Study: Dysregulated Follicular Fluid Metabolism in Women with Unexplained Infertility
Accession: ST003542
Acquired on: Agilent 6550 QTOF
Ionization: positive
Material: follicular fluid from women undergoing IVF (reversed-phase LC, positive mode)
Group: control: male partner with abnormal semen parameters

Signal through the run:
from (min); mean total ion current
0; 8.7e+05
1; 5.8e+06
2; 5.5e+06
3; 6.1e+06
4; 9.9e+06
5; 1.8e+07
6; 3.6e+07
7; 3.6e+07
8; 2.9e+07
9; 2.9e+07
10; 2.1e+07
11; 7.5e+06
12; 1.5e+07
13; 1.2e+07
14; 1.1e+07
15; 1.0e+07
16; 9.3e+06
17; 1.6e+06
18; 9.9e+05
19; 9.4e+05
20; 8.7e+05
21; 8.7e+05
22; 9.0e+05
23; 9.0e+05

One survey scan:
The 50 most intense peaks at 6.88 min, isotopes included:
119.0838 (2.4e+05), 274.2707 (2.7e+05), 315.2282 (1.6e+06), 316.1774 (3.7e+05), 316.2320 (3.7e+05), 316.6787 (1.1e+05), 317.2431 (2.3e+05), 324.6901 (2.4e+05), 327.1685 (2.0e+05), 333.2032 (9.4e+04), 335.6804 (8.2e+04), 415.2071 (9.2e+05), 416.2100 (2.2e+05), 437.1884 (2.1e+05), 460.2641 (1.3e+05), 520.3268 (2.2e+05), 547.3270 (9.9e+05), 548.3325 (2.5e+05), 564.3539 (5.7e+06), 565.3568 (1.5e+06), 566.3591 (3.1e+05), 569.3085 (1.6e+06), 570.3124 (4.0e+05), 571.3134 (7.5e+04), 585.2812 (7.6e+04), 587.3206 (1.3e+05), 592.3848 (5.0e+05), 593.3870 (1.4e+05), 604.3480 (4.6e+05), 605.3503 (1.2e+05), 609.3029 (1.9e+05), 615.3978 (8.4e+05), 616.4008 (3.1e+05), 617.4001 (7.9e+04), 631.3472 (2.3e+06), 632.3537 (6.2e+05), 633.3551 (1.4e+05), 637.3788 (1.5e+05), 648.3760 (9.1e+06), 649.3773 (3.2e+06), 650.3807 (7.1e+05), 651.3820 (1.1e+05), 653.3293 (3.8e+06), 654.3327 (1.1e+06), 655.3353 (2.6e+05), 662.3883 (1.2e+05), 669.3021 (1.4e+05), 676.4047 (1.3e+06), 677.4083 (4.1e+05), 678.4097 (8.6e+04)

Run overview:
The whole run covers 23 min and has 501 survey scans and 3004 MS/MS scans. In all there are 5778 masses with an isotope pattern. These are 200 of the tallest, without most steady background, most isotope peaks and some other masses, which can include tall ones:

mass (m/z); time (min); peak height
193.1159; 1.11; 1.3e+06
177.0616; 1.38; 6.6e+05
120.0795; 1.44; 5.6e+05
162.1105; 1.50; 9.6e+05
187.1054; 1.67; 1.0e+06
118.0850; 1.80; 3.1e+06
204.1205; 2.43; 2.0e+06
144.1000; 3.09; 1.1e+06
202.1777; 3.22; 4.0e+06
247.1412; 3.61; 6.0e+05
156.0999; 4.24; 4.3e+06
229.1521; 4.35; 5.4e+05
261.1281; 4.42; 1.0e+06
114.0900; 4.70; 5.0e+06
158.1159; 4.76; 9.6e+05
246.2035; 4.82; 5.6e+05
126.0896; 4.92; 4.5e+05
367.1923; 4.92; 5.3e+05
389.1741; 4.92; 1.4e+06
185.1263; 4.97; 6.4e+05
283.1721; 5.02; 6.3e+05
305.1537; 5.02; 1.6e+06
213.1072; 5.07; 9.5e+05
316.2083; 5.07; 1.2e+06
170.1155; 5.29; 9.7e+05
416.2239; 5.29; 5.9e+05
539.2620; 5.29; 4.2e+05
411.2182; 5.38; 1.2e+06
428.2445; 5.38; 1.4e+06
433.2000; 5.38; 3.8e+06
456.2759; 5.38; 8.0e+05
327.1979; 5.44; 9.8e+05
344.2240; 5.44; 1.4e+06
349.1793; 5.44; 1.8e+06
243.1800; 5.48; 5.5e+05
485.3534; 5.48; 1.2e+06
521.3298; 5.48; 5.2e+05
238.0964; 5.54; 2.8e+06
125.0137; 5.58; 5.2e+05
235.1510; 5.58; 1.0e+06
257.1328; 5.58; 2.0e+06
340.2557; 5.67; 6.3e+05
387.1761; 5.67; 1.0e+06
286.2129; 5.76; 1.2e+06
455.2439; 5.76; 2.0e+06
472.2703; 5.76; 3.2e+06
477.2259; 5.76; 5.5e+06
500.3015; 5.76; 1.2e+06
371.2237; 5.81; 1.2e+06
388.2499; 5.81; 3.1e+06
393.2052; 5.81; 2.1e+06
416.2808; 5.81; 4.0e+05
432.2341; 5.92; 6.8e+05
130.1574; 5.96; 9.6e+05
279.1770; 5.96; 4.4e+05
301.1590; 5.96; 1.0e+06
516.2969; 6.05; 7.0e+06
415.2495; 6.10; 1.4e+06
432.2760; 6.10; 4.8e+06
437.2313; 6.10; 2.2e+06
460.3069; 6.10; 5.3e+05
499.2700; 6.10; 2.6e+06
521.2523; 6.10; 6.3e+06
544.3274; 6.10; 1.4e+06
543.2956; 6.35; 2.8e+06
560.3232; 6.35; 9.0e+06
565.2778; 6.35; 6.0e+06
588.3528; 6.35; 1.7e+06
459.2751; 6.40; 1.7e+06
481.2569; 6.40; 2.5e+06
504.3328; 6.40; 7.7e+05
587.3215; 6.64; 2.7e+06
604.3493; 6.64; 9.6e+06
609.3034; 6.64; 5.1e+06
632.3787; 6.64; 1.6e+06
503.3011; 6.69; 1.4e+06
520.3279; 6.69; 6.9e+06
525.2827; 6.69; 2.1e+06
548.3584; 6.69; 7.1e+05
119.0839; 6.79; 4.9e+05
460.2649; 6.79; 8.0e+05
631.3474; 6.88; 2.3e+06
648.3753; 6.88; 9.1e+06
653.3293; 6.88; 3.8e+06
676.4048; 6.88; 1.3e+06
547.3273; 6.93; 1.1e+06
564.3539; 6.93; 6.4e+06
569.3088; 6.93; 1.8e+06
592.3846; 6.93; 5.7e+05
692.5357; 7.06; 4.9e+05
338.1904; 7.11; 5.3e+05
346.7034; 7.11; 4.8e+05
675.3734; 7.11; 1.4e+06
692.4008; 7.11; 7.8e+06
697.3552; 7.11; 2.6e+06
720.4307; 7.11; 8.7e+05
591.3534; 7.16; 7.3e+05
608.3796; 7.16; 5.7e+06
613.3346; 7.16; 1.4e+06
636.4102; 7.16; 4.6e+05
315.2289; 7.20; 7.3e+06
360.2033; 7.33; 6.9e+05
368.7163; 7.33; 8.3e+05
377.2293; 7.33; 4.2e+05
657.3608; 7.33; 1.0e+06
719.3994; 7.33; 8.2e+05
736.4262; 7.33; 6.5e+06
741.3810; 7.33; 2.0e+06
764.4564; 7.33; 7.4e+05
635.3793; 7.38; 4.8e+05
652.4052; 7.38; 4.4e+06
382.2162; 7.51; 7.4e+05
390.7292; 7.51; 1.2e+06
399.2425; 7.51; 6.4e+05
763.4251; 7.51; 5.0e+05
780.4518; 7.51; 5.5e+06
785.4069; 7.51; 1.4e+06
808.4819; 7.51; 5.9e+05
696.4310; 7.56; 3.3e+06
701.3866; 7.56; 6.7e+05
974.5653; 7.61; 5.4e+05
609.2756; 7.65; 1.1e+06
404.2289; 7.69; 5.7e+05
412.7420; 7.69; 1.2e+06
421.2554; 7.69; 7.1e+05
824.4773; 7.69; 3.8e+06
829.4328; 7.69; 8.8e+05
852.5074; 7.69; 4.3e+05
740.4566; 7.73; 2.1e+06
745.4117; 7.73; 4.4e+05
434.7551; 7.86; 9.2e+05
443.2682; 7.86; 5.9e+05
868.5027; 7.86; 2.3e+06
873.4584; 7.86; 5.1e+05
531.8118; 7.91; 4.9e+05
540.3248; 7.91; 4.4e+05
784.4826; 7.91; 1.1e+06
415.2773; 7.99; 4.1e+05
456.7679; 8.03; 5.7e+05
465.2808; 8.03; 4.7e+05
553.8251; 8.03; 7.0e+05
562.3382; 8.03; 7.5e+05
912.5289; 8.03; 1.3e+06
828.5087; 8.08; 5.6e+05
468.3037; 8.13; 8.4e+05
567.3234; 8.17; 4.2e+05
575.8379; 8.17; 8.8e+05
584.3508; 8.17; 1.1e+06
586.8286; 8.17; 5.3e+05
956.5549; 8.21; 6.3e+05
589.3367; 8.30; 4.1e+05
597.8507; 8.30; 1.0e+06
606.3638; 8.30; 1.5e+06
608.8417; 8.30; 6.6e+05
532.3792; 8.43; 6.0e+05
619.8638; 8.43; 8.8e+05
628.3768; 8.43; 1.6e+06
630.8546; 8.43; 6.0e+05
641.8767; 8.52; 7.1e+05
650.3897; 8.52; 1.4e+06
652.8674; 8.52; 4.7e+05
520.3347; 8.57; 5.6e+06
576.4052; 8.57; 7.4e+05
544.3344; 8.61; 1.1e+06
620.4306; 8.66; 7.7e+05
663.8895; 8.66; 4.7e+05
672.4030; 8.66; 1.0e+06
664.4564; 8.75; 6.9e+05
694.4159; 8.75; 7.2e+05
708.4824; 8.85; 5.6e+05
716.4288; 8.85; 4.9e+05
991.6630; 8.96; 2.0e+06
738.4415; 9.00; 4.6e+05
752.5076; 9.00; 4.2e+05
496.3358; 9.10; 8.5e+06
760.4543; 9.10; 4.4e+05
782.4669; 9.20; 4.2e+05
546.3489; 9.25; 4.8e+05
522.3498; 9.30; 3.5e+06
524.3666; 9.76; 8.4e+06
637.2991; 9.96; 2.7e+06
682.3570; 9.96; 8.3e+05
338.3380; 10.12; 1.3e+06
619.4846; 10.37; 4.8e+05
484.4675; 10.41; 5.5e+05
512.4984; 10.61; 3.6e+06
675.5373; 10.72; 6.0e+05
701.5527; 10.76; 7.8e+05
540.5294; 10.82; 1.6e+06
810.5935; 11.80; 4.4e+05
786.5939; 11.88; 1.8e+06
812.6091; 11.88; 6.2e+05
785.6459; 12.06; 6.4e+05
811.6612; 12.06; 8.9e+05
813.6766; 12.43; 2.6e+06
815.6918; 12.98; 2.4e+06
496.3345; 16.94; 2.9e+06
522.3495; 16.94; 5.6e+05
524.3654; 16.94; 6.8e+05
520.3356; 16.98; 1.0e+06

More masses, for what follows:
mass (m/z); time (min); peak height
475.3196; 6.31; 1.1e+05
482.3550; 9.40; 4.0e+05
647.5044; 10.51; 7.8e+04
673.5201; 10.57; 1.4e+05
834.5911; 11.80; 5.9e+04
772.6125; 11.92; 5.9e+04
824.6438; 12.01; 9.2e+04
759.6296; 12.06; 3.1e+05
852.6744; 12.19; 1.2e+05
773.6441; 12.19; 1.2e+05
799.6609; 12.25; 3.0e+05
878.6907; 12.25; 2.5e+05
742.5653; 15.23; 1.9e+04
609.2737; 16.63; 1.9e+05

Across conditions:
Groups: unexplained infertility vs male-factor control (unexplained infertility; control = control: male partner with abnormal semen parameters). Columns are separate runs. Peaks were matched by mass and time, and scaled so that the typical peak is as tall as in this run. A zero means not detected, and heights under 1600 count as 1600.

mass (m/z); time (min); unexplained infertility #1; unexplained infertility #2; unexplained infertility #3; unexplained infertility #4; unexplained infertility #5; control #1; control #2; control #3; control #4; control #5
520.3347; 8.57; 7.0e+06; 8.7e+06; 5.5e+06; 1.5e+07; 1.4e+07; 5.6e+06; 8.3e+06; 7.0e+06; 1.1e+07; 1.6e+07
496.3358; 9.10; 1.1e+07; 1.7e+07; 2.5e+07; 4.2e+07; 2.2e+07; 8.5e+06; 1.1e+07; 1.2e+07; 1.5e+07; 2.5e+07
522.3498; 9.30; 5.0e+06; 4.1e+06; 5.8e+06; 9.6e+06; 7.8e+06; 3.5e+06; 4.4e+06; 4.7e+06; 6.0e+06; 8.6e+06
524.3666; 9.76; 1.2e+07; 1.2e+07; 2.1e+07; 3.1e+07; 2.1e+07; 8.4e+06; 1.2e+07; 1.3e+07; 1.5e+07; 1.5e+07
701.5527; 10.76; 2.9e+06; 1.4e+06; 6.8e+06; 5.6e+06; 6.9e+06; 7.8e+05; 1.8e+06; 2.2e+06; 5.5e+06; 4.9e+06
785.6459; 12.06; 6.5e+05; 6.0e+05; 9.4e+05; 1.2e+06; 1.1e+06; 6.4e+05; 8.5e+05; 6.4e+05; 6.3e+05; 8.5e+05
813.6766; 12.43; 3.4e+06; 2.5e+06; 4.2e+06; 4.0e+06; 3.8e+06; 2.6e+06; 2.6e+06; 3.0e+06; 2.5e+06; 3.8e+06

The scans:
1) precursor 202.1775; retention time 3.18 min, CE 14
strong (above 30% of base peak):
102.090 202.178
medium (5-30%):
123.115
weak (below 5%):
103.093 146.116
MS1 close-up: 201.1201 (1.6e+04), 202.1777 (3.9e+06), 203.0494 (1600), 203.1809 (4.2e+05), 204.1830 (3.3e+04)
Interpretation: [M+H]+ of C11H23NO2, probably 4-Hydroxy-1-(2-hydroxyethyl)-2,2,6,6-tetramethylpiperidine, CC1(C)CC(O)CC(C)(C)N1CCO.
Fragment ions:
  202.178: precursor
  146.116: C7H16NO2+ (loss of C4H8)
  102.090: C5H12NO+
Ranked candidates for C11H23NO2 [M+H]+:
  4-Hydroxy-1-(2-hydroxyethyl)-2,2,6,6-tetramethylpiperidine, CC1(C)CC(O)CC(C)(C)N1CCO (71%)
  1-(2-hydroxyethyl)-2,2,5,6-tetramethylpiperidin-4-ol, CC1C(O)CC(C)(C)N(CCO)C1C (3%)
  not listed (26%)

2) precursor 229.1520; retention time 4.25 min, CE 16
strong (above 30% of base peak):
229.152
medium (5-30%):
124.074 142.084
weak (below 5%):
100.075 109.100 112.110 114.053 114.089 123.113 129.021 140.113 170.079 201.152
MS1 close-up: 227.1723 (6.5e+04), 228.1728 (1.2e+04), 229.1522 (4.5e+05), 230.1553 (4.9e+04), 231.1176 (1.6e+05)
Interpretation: [M+H]+ of C11H20N2O3; best candidate, uncertain: Tmap, CC(C(=O)N1CCCC1C(=O)[O-])[N+](C)(C)C. A better scan would help confirm this.
Fragment ions:
  229.152: precursor
  170.079: C8H12NO3+ (loss of C3H9N)
  142.084: C7H12NO2+ (loss of C4H9NO)
  112.110: C7H14N+
  100.075: C5H10NO+
Ranked candidates for C11H20N2O3 [M+H]+:
  Tmap, CC(C(=O)N1CCCC1C(=O)[O-])[N+](C)(C)C (67%)
  not listed (33%)

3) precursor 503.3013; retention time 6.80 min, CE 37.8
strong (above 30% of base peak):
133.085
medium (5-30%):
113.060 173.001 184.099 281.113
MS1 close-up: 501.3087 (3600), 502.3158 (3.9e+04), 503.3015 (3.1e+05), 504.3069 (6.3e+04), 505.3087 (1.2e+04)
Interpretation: [M+H]+ of C22H46O12: undecaethylene glycol, OCCOCCOCCOCCOCCOCCOCCOCCOCCOCCOCCO.
Fragment ions:
  133.085: C6H13O3+ (piece *CCOCCOCCO)
Ranked candidates for C22H46O12 [M+H]+:
  undecaethylene glycol, OCCOCCOCCOCCOCCOCCOCCOCCOCCOCCOCCO (91%)
  not listed (9%)

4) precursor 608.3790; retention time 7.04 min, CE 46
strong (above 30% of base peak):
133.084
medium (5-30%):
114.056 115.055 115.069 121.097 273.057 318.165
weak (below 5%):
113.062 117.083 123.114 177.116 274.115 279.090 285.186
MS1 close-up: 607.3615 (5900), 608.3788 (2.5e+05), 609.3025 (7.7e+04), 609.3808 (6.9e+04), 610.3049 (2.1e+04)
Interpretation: [M+NH4]+ of C26H54O14, probably HO-PEG13-OH, OCCOCCOCCOCCOCCOCCOCCOCCOCCOCCOCCOCCOCCO.
Fragment ions:
  273.057: C11H13O8+
  133.084: C6H13O3+ (piece *CCOCCOCCO)
Ranked candidates for C26H54O14 [M+NH4]+:
  HO-PEG13-OH, OCCOCCOCCOCCOCCOCCOCCOCCOCCOCCOCCOCCOCCO (71%)
  not listed (29%)

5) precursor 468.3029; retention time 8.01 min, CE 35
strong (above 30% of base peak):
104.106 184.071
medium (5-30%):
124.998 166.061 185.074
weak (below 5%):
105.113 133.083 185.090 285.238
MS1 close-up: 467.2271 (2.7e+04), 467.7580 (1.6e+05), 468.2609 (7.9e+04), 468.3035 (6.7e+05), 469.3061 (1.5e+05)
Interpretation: lysophosphatidylcholine; LPC 14:0; C22H46NO7P; [M+H]+.
Fragment ions:
  184.071: C5H15NO4P+
  166.061: C5H13NO3P+
  124.998: C2H6O4P+
  104.106: C5H14NO+

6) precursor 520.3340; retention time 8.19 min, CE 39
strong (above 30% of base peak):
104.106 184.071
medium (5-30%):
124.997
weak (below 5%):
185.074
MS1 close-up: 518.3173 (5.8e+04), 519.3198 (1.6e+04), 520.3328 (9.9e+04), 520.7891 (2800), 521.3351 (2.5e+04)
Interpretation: Lipid: LPC 18:2 (C26H50NO7P, [M+H]+).
Fragment ions:
  184.071: C5H15NO4P+
  104.106: C5H14NO+

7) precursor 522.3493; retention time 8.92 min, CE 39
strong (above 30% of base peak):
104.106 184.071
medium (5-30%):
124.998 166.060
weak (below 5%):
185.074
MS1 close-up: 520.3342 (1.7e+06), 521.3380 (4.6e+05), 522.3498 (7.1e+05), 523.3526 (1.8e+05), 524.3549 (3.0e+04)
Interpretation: LPC 18:1, C26H52NO7P, [M+H]+; lysophosphatidylcholine by its class-specific fragments. Double-bond position and branching are not determined.
Fragment ions:
  184.071: C5H15NO4P+
  124.998: C2H6O4P+
  104.106: C5H14NO+

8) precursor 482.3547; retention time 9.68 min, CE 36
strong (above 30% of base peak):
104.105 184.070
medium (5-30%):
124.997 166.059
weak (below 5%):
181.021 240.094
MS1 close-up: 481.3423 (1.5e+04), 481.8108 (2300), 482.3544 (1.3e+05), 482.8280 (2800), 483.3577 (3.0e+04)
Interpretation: Probably LPC O-16:0, C24H52NO6P, as [M+H]+. A better scan would help confirm this.
Fragment ions:
  104.105: C5H14NO+

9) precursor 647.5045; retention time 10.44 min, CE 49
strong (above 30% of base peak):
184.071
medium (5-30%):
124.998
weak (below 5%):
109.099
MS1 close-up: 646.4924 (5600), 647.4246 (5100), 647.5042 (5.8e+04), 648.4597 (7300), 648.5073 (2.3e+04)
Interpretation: SM 30:1;O2, C35H71N2O6P, [M+H]+; sphingomyelin by its class-specific fragments.
Fragment ions:
  184.071: C5H15NO4P+

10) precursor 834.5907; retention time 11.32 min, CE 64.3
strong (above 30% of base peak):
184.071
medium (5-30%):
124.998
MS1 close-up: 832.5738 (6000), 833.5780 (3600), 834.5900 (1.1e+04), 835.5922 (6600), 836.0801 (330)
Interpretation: Lipid PC 40:6 (C48H84NO8P, [M+H]+); chains and positions are not fixed.
Fragment ions:
  184.071: C5H15NO4P+
  124.998: C2H6O4P+

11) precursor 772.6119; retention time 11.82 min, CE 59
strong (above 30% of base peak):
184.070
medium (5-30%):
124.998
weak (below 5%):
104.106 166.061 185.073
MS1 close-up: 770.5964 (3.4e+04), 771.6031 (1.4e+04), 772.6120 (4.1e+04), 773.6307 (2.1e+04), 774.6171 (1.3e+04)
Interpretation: ether phosphatidylcholine; PC O-36:2; C44H86NO7P; [M+H]+.
Fragment ions:
  124.998: C2H6O4P+

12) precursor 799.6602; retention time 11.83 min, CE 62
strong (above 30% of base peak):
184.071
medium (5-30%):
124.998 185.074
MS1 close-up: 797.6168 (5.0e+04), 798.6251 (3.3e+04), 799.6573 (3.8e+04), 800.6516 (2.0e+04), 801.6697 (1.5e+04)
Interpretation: [M+H]+ of SM 41:2;O2, C46H91N2O6P (rule-based lipid annotation).

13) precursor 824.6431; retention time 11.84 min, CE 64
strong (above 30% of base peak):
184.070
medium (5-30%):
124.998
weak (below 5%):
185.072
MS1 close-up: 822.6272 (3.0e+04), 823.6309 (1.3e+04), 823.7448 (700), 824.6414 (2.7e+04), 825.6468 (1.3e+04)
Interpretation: ether phosphatidylcholine; PC O-40:4; C48H90NO7P; [M+H]+.

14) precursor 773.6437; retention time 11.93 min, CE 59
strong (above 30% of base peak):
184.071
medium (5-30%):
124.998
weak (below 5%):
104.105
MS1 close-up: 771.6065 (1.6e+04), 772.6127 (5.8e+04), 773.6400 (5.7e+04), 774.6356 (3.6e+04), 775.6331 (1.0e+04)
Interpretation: Fragments are those of a sphingomyelin. Mass fits SM 39:1;O2, C44H89N2O6P, as [M+H]+.
Fragment ions:
  124.998: C4HN2O3+

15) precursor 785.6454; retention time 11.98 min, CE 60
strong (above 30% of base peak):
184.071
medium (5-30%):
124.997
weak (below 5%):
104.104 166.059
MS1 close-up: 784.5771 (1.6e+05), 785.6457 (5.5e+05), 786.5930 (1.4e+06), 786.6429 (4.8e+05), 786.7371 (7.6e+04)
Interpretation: Fragments are those of a sphingomyelin. Mass fits SM 40:2;O2, C45H89N2O6P, as [M+H]+.
Fragment ions:
  184.071: C5H15NO4P+
  124.997: C4HN2O3+

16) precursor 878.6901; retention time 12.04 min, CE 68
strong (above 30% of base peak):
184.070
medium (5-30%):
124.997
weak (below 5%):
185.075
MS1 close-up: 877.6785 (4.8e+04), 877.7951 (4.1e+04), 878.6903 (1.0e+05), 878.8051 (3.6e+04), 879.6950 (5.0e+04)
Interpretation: Level 3: PC O-44:5 | C52H96NO7P | [M+H]+.

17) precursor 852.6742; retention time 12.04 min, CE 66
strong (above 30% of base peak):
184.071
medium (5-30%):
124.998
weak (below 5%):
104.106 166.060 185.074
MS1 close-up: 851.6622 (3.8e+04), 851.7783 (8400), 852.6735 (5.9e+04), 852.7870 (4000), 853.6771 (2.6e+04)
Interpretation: Lipid: PC O-42:4 (C50H94NO7P, [M+H]+).
Fragment ions:
  124.998: C2H6O4P+
  104.106: C5H14NO+

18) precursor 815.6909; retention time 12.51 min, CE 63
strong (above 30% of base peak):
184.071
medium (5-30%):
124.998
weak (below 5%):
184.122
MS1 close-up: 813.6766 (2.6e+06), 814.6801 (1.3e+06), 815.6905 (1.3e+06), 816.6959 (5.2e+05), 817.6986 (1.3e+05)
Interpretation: sphingomyelin; SM 42:1;O2; C47H95N2O6P; [M+H]+.
Fragment ions:
  184.071: C5H15NO4P+

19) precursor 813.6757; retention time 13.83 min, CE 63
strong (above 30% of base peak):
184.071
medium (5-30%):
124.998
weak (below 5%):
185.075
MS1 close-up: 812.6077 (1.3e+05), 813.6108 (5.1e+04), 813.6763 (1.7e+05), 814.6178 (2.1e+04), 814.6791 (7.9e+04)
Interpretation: Lipid SM 42:2;O2 (C47H93N2O6P, [M+H]+); chains and positions are not fixed.
Fragment ions:
  184.071: C5H15NO4P+

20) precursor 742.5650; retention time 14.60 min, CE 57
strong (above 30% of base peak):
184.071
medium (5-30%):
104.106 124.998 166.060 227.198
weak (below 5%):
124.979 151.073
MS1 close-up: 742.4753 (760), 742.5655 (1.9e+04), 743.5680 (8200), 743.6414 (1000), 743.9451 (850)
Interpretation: Lipid: PC O-34:3 (C42H80NO7P, [M+H]+). Only the total of carbons and double bonds is known.
Fragment ions:
  227.198: C14H27O2+
  184.071: C5H15NO4P+
  124.998: C2H6O4P+
  104.106: C5H14NO+

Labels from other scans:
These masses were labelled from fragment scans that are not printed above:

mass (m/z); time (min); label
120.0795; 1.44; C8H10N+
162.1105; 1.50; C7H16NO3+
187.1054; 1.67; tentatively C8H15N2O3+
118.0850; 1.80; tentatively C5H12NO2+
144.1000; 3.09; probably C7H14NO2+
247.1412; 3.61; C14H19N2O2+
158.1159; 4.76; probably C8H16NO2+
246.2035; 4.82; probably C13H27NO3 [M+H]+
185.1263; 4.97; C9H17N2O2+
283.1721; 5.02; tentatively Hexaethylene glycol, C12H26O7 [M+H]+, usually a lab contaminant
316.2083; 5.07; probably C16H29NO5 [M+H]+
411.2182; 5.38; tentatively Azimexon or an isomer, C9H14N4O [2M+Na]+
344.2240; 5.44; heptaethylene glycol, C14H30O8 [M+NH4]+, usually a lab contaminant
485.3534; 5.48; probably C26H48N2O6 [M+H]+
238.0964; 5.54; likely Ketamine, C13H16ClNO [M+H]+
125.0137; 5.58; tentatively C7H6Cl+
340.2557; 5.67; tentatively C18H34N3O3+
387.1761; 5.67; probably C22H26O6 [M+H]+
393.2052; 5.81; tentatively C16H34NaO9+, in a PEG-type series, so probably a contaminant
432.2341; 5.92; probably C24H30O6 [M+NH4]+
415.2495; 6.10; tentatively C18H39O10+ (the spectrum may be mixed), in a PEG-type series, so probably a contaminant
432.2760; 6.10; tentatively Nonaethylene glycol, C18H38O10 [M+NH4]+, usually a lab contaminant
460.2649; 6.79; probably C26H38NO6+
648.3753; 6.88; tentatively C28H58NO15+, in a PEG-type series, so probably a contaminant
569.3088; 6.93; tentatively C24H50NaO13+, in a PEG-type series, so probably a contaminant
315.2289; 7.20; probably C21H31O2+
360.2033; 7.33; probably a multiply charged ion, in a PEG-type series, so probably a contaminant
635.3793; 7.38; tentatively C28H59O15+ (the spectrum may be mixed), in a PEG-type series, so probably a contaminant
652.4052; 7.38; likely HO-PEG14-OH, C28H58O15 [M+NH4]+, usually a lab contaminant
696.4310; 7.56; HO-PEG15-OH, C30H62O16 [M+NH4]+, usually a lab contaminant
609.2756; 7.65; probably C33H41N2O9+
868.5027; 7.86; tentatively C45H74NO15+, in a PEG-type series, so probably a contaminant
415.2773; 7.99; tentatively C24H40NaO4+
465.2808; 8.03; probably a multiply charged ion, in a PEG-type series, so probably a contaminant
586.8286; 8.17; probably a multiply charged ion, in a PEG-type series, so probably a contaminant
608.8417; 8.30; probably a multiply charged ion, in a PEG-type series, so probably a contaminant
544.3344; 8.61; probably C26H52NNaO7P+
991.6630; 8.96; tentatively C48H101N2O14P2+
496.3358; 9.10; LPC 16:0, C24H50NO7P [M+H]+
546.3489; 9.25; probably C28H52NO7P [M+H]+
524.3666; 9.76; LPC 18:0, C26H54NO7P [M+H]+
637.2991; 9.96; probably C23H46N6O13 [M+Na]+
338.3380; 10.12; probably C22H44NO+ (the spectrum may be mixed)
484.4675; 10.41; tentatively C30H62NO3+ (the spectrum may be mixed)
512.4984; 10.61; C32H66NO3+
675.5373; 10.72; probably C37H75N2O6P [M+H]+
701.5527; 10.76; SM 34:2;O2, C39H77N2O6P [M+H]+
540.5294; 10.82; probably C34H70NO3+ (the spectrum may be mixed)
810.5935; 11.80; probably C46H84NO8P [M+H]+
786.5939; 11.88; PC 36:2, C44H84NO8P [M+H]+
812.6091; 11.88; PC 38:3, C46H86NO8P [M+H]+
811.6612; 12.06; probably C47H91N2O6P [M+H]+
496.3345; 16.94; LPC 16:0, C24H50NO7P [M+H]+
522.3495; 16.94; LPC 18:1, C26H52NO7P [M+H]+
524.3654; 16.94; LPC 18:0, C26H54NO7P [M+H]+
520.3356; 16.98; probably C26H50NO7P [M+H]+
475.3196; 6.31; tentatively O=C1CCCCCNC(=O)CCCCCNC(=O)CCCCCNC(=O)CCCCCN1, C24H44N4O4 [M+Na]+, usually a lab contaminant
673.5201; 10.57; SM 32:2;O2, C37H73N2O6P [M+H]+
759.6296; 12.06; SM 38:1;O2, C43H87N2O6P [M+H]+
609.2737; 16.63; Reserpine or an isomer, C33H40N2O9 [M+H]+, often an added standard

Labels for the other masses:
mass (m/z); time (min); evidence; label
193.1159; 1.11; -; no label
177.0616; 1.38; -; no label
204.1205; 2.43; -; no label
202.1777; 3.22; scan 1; likely 4-Hydroxy-1-(2-hydroxyethyl)-2,2,6,6-tetramethylpiperidine, C11H23NO2 [M+H]+, usually a lab contaminant
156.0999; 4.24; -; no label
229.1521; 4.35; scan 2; tentatively Tmap, C11H20N2O3 [M+H]+
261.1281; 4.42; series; probably a PEG-type polymer or detergent, in a series 44.026 Da apart in neutral mass
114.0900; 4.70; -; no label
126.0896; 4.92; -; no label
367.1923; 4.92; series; probably a PEG-type polymer or detergent, in a series 44.026 Da apart in neutral mass
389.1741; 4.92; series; probably a PEG-type polymer or detergent, in a series 44.026 Da apart in neutral mass
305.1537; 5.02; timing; probably [M+Na]+ of the molecule that gives 283.1721 (tentatively Hexaethylene glycol), usually a lab contaminant
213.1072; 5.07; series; probably a PEG-type polymer or detergent, in a series 44.026 Da apart in neutral mass
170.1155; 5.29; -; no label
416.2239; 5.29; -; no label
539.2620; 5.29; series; probably a PEG-type polymer or detergent, in a series 44.026 Da apart in neutral mass
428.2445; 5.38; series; probably a PEG-type polymer or detergent, in a series 44.026 Da apart in neutral mass
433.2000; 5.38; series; probably a PEG-type polymer or detergent, in a series 44.026 Da apart in neutral mass
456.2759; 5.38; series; probably a PEG-type polymer or detergent, in a series 44.026 Da apart in neutral mass
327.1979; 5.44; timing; probably [M+H]+ of the molecule that gives 344.2240 (heptaethylene glycol), usually a lab contaminant
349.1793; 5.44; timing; probably [M+Na]+ of the molecule that gives 344.2240 (heptaethylene glycol), usually a lab contaminant
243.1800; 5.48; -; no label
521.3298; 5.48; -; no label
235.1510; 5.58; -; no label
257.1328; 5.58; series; probably a PEG-type polymer or detergent, in a series 44.026 Da apart in neutral mass
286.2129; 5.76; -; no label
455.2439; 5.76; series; probably a PEG-type polymer or detergent, in a series 44.026 Da apart in neutral mass
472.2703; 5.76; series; probably a PEG-type polymer or detergent, in a series 44.026 Da apart in neutral mass
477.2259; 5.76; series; probably a PEG-type polymer or detergent, in a series 44.026 Da apart in neutral mass
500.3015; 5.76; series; probably a PEG-type polymer or detergent, in a series 44.026 Da apart in neutral mass
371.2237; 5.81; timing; probably [M+H]+ of the molecule that gives 393.2052 (tentatively C16H34O9), in a PEG-type series, so probably a contaminant
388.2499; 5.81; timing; probably [M+NH4]+ of the molecule that gives 393.2052 (tentatively C16H34O9), in a PEG-type series, so probably a contaminant
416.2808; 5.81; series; probably a PEG-type polymer or detergent, in a series 44.026 Da apart in neutral mass
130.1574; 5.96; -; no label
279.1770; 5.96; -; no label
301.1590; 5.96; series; probably a PEG-type polymer or detergent, in a series 44.026 Da apart in neutral mass
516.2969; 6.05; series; probably a PEG-type polymer or detergent, in a series 44.026 Da apart in neutral mass
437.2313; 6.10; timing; probably [M+Na]+ of the molecule that gives 432.2760 (tentatively Nonaethylene glycol), usually a lab contaminant
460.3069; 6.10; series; probably a PEG-type polymer or detergent, in a series 44.026 Da apart in neutral mass
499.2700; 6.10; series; probably a PEG-type polymer or detergent, in a series 44.026 Da apart in neutral mass
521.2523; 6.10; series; probably a PEG-type polymer or detergent, in a series 44.026 Da apart in neutral mass
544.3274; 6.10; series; probably a PEG-type polymer or detergent, in a series 44.026 Da apart in neutral mass
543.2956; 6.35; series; probably a PEG-type polymer or detergent, in a series 44.026 Da apart in neutral mass
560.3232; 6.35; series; probably a PEG-type polymer or detergent, in a series 44.026 Da apart in neutral mass
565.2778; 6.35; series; probably a PEG-type polymer or detergent, in a series 44.026 Da apart in neutral mass
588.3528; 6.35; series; probably a PEG-type polymer or detergent, in a series 44.026 Da apart in neutral mass
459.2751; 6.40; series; probably a PEG-type polymer or detergent, in a series 44.026 Da apart in neutral mass
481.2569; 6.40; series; probably a PEG-type polymer or detergent, in a series 44.026 Da apart in neutral mass
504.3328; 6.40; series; probably a PEG-type polymer or detergent, in a series 44.026 Da apart in neutral mass
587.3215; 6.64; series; probably a PEG-type polymer or detergent, in a series 44.026 Da apart in neutral mass
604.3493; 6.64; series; probably a PEG-type polymer or detergent, in a series 44.026 Da apart in neutral mass
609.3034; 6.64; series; probably a PEG-type polymer or detergent, in a series 44.026 Da apart in neutral mass
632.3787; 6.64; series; probably a PEG-type polymer or detergent, in a series 44.026 Da apart in neutral mass
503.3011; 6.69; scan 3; undecaethylene glycol, C22H46O12 [M+H]+, usually a lab contaminant
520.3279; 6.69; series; probably a PEG-type polymer or detergent, in a series 44.026 Da apart in neutral mass
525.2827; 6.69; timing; probably [M+Na]+ of the molecule that gives 503.3011 (undecaethylene glycol), usually a lab contaminant
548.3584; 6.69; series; probably a PEG-type polymer or detergent, in a series 44.026 Da apart in neutral mass
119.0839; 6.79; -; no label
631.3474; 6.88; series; probably a PEG-type polymer or detergent, in a series 44.026 Da apart in neutral mass
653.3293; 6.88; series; probably a PEG-type polymer or detergent, in a series 44.026 Da apart in neutral mass
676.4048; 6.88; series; probably a PEG-type polymer or detergent, in a series 44.026 Da apart in neutral mass
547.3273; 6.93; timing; probably [M+H]+ of the molecule that gives 569.3088 (tentatively C24H50O13), in a PEG-type series, so probably a contaminant
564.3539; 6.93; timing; probably [M+NH4]+ of the molecule that gives 569.3088 (tentatively C24H50O13), in a PEG-type series, so probably a contaminant
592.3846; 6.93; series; probably a PEG-type polymer or detergent, in a series 44.026 Da apart in neutral mass
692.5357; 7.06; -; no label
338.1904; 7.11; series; probably a PEG-type polymer or detergent, in a series 44.026 Da apart in neutral mass
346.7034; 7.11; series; probably a PEG-type polymer or detergent, in a series 44.026 Da apart in neutral mass
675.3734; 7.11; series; probably a PEG-type polymer or detergent, in a series 44.026 Da apart in neutral mass
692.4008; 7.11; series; probably a PEG-type polymer or detergent, in a series 44.026 Da apart in neutral mass
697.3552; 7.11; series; probably a PEG-type polymer or detergent, in a series 44.026 Da apart in neutral mass
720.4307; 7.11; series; probably a PEG-type polymer or detergent, in a series 44.026 Da apart in neutral mass
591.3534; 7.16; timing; probably [M+H]+ of the molecule that gives 608.3796 (likely HO-PEG13-OH), usually a lab contaminant
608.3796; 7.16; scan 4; likely HO-PEG13-OH, C26H54O14 [M+NH4]+, usually a lab contaminant
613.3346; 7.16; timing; probably [M+Na]+ of the molecule that gives 608.3796 (likely HO-PEG13-OH), usually a lab contaminant
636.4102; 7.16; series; probably a PEG-type polymer or detergent, in a series 44.026 Da apart in neutral mass
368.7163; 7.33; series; probably a PEG-type polymer or detergent, in a series 44.026 Da apart in neutral mass
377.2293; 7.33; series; probably a PEG-type polymer or detergent, in a series 44.026 Da apart in neutral mass
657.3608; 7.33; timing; probably [M+Na]+ of the molecule that gives 652.4052 (likely HO-PEG14-OH), usually a lab contaminant
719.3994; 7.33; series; probably a PEG-type polymer or detergent, in a series 44.026 Da apart in neutral mass
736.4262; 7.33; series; probably a PEG-type polymer or detergent, in a series 44.026 Da apart in neutral mass
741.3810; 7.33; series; probably a PEG-type polymer or detergent, in a series 44.026 Da apart in neutral mass
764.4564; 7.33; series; probably a PEG-type polymer or detergent, in a series 44.026 Da apart in neutral mass
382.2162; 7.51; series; probably a PEG-type polymer or detergent, in a series 44.026 Da apart in neutral mass
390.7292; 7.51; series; probably a PEG-type polymer or detergent, in a series 44.026 Da apart in neutral mass
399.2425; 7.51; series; probably a PEG-type polymer or detergent, in a series 44.026 Da apart in neutral mass
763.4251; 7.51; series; probably a PEG-type polymer or detergent, in a series 44.026 Da apart in neutral mass
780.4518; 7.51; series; probably a PEG-type polymer or detergent, in a series 44.026 Da apart in neutral mass
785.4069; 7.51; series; probably a PEG-type polymer or detergent, in a series 44.026 Da apart in neutral mass
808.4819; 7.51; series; probably a PEG-type polymer or detergent, in a series 44.026 Da apart in neutral mass
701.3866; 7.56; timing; probably [M+Na]+ of the molecule that gives 696.4310 (HO-PEG15-OH), usually a lab contaminant
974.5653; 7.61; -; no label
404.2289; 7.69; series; probably a PEG-type polymer or detergent, in a series 44.026 Da apart in neutral mass
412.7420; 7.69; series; probably a PEG-type polymer or detergent, in a series 44.026 Da apart in neutral mass
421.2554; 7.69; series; probably a PEG-type polymer or detergent, in a series 44.026 Da apart in neutral mass
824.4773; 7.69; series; probably a PEG-type polymer or detergent, in a series 44.026 Da apart in neutral mass
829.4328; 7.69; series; probably a PEG-type polymer or detergent, in a series 44.026 Da apart in neutral mass
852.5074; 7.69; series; probably a PEG-type polymer or detergent, in a series 44.026 Da apart in neutral mass
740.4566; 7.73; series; probably a PEG-type polymer or detergent, in a series 44.026 Da apart in neutral mass
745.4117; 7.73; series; probably a PEG-type polymer or detergent, in a series 44.026 Da apart in neutral mass
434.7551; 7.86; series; probably a PEG-type polymer or detergent, in a series 44.026 Da apart in neutral mass
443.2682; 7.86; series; probably a PEG-type polymer or detergent, in a series 44.026 Da apart in neutral mass
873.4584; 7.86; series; probably a PEG-type polymer or detergent, in a series 44.026 Da apart in neutral mass
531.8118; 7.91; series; probably a PEG-type polymer or detergent, in a series 44.026 Da apart in neutral mass
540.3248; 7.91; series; probably a PEG-type polymer or detergent, in a series 44.026 Da apart in neutral mass
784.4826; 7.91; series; probably a PEG-type polymer or detergent, in a series 44.026 Da apart in neutral mass
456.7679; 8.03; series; probably a PEG-type polymer or detergent, in a series 44.026 Da apart in neutral mass
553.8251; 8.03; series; probably a PEG-type polymer or detergent, in a series 44.026 Da apart in neutral mass
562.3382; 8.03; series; probably a PEG-type polymer or detergent, in a series 44.026 Da apart in neutral mass
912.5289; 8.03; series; probably a PEG-type polymer or detergent, in a series 44.026 Da apart in neutral mass
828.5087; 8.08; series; probably a PEG-type polymer or detergent, in a series 44.026 Da apart in neutral mass
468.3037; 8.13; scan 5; LPC 14:0, C22H46NO7P [M+H]+
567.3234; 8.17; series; probably a PEG-type polymer or detergent, in a series 44.026 Da apart in neutral mass
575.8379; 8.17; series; probably a PEG-type polymer or detergent, in a series 44.026 Da apart in neutral mass
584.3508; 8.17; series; probably a PEG-type polymer or detergent, in a series 44.026 Da apart in neutral mass
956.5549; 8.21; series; probably a PEG-type polymer or detergent, in a series 44.026 Da apart in neutral mass
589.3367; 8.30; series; probably a PEG-type polymer or detergent, in a series 44.026 Da apart in neutral mass
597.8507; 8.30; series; probably a PEG-type polymer or detergent, in a series 44.026 Da apart in neutral mass
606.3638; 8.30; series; probably a PEG-type polymer or detergent, in a series 44.026 Da apart in neutral mass
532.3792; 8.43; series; probably a PEG-type polymer or detergent, in a series 44.026 Da apart in neutral mass
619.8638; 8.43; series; probably a PEG-type polymer or detergent, in a series 44.026 Da apart in neutral mass
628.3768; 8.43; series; probably a PEG-type polymer or detergent, in a series 44.026 Da apart in neutral mass
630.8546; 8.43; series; probably a PEG-type polymer or detergent, in a series 44.026 Da apart in neutral mass
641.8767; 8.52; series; probably a PEG-type polymer or detergent, in a series 44.026 Da apart in neutral mass
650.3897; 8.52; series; probably a PEG-type polymer or detergent, in a series 44.026 Da apart in neutral mass
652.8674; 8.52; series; probably a PEG-type polymer or detergent, in a series 44.026 Da apart in neutral mass
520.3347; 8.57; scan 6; LPC 18:2, C26H50NO7P [M+H]+
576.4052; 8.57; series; probably a PEG-type polymer or detergent, in a series 44.026 Da apart in neutral mass
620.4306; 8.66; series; probably a PEG-type polymer or detergent, in a series 44.026 Da apart in neutral mass
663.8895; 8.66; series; probably a PEG-type polymer or detergent, in a series 44.026 Da apart in neutral mass
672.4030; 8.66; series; probably a PEG-type polymer or detergent, in a series 44.026 Da apart in neutral mass
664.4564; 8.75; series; probably a PEG-type polymer or detergent, in a series 44.026 Da apart in neutral mass
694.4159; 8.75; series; probably a PEG-type polymer or detergent, in a series 44.026 Da apart in neutral mass
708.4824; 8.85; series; probably a PEG-type polymer or detergent, in a series 44.026 Da apart in neutral mass
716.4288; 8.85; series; probably a PEG-type polymer or detergent, in a series 44.026 Da apart in neutral mass
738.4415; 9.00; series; probably a PEG-type polymer or detergent, in a series 44.026 Da apart in neutral mass
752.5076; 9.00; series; probably a PEG-type polymer or detergent, in a series 44.026 Da apart in neutral mass
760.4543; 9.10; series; probably a PEG-type polymer or detergent, in a series 44.026 Da apart in neutral mass
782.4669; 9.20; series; probably a PEG-type polymer or detergent, in a series 44.026 Da apart in neutral mass
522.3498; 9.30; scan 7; LPC 18:1, C26H52NO7P [M+H]+
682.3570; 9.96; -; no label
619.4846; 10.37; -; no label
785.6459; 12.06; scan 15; SM 40:2;O2, C45H89N2O6P [M+H]+
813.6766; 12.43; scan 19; SM 42:2;O2, C47H93N2O6P [M+H]+
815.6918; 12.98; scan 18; SM 42:1;O2, C47H95N2O6P [M+H]+
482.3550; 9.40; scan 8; likely LPC O-16:0, C24H52NO6P [M+H]+
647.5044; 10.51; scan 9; SM 30:1;O2, C35H71N2O6P [M+H]+
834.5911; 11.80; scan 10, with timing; PC 40:6, C48H84NO8P [M+H]+, though it may just be [M+Na]+ of the molecule that gives 812.6091 (PC 38:3)
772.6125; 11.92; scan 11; PC O-36:2, C44H86NO7P [M+H]+
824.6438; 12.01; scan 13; PC O-40:4, C48H90NO7P [M+H]+
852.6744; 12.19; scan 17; PC O-42:4, C50H94NO7P [M+H]+
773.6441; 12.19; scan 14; SM 39:1;O2, C44H89N2O6P [M+H]+
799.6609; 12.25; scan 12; SM 41:2;O2, C46H91N2O6P [M+H]+
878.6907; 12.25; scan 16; PC O-44:5, C52H96NO7P [M+H]+
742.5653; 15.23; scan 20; PC O-34:3, C42H80NO7P [M+H]+

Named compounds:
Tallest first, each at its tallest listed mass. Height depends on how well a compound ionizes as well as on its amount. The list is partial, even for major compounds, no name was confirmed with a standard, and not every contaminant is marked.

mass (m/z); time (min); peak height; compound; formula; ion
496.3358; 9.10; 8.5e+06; LPC 16:0; C24H50NO7P; [M+H]+
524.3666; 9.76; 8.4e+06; LPC 18:0; C26H54NO7P; [M+H]+
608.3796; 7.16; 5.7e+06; likely HO-PEG13-OH, usually a lab contaminant; C26H54O14; [M+NH4]+
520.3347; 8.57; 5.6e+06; LPC 18:2; C26H50NO7P; [M+H]+
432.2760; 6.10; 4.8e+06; tentatively Nonaethylene glycol, usually a lab contaminant; C18H38O10; [M+NH4]+
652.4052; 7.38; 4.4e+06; likely HO-PEG14-OH, usually a lab contaminant; C28H58O15; [M+NH4]+
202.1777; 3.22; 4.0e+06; likely 4-Hydroxy-1-(2-hydroxyethyl)-2,2,6,6-tetramethylpiperidine, usually a lab contaminant; C11H23NO2; [M+H]+
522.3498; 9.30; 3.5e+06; LPC 18:1; C26H52NO7P; [M+H]+
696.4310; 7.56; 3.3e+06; HO-PEG15-OH, usually a lab contaminant; C30H62O16; [M+NH4]+
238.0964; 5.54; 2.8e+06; likely Ketamine; C13H16ClNO; [M+H]+
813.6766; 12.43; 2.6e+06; SM 42:2;O2; C47H93N2O6P; [M+H]+
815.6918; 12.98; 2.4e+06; SM 42:1;O2; C47H95N2O6P; [M+H]+
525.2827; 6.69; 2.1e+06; undecaethylene glycol, usually a lab contaminant; C22H46O12; probably [M+Na]+
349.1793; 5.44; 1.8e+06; heptaethylene glycol, usually a lab contaminant; C14H30O8; probably [M+Na]+
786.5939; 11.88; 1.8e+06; PC 36:2; C44H84NO8P; [M+H]+
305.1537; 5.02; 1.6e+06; tentatively Hexaethylene glycol, usually a lab contaminant; C12H26O7; probably [M+Na]+
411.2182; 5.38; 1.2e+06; tentatively Azimexon or an isomer; C9H14N4O; [2M+Na]+
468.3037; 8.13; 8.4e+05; LPC 14:0; C22H46NO7P; [M+H]+
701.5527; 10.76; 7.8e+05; SM 34:2;O2; C39H77N2O6P; [M+H]+
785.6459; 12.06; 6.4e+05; SM 40:2;O2; C45H89N2O6P; [M+H]+
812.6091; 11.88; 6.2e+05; PC 38:3; C46H86NO8P; [M+H]+
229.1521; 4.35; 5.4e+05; tentatively Tmap; C11H20N2O3; [M+H]+
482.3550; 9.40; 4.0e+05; likely LPC O-16:0; C24H52NO6P; [M+H]+
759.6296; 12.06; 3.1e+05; SM 38:1;O2; C43H87N2O6P; [M+H]+
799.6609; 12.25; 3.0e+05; SM 41:2;O2; C46H91N2O6P; [M+H]+
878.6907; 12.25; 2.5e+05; PC O-44:5; C52H96NO7P; [M+H]+
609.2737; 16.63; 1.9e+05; Reserpine or an isomer, often an added standard; C33H40N2O9; [M+H]+
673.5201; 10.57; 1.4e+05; SM 32:2;O2; C37H73N2O6P; [M+H]+
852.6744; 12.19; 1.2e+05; PC O-42:4; C50H94NO7P; [M+H]+
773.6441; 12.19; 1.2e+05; SM 39:1;O2; C44H89N2O6P; [M+H]+
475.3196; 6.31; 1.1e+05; tentatively O=C1CCCCCNC(=O)CCCCCNC(=O)CCCCCNC(=O)CCCCCN1, usually a lab contaminant; C24H44N4O4; [M+Na]+
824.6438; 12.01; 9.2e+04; PC O-40:4; C48H90NO7P; [M+H]+
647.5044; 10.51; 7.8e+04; SM 30:1;O2; C35H71N2O6P; [M+H]+
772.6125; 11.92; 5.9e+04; PC O-36:2; C44H86NO7P; [M+H]+
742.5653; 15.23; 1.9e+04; PC O-34:3; C42H80NO7P; [M+H]+

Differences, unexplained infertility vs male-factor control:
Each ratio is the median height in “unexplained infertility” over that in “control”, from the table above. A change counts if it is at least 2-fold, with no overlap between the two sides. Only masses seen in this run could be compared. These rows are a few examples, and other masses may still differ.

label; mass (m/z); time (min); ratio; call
SM 34:2;O2, C39H77N2O6P [M+H]+; 701.5527; 10.76; 2.5; no clear change
LPC 16:0, C24H50NO7P [M+H]+; 496.3358; 9.10; 1.8; no clear change
LPC 18:0, C26H54NO7P [M+H]+; 524.3666; 9.76; 1.6; no clear change
SM 40:2;O2, C45H89N2O6P [M+H]+; 785.6459; 12.06; 1.47; no clear change
SM 42:2;O2, C47H93N2O6P [M+H]+; 813.6766; 12.43; 1.46; no clear change
LPC 18:1, C26H52NO7P [M+H]+; 522.3498; 9.30; 1.2; no clear change
LPC 18:2, C26H50NO7P [M+H]+; 520.3347; 8.57; 1; no clear change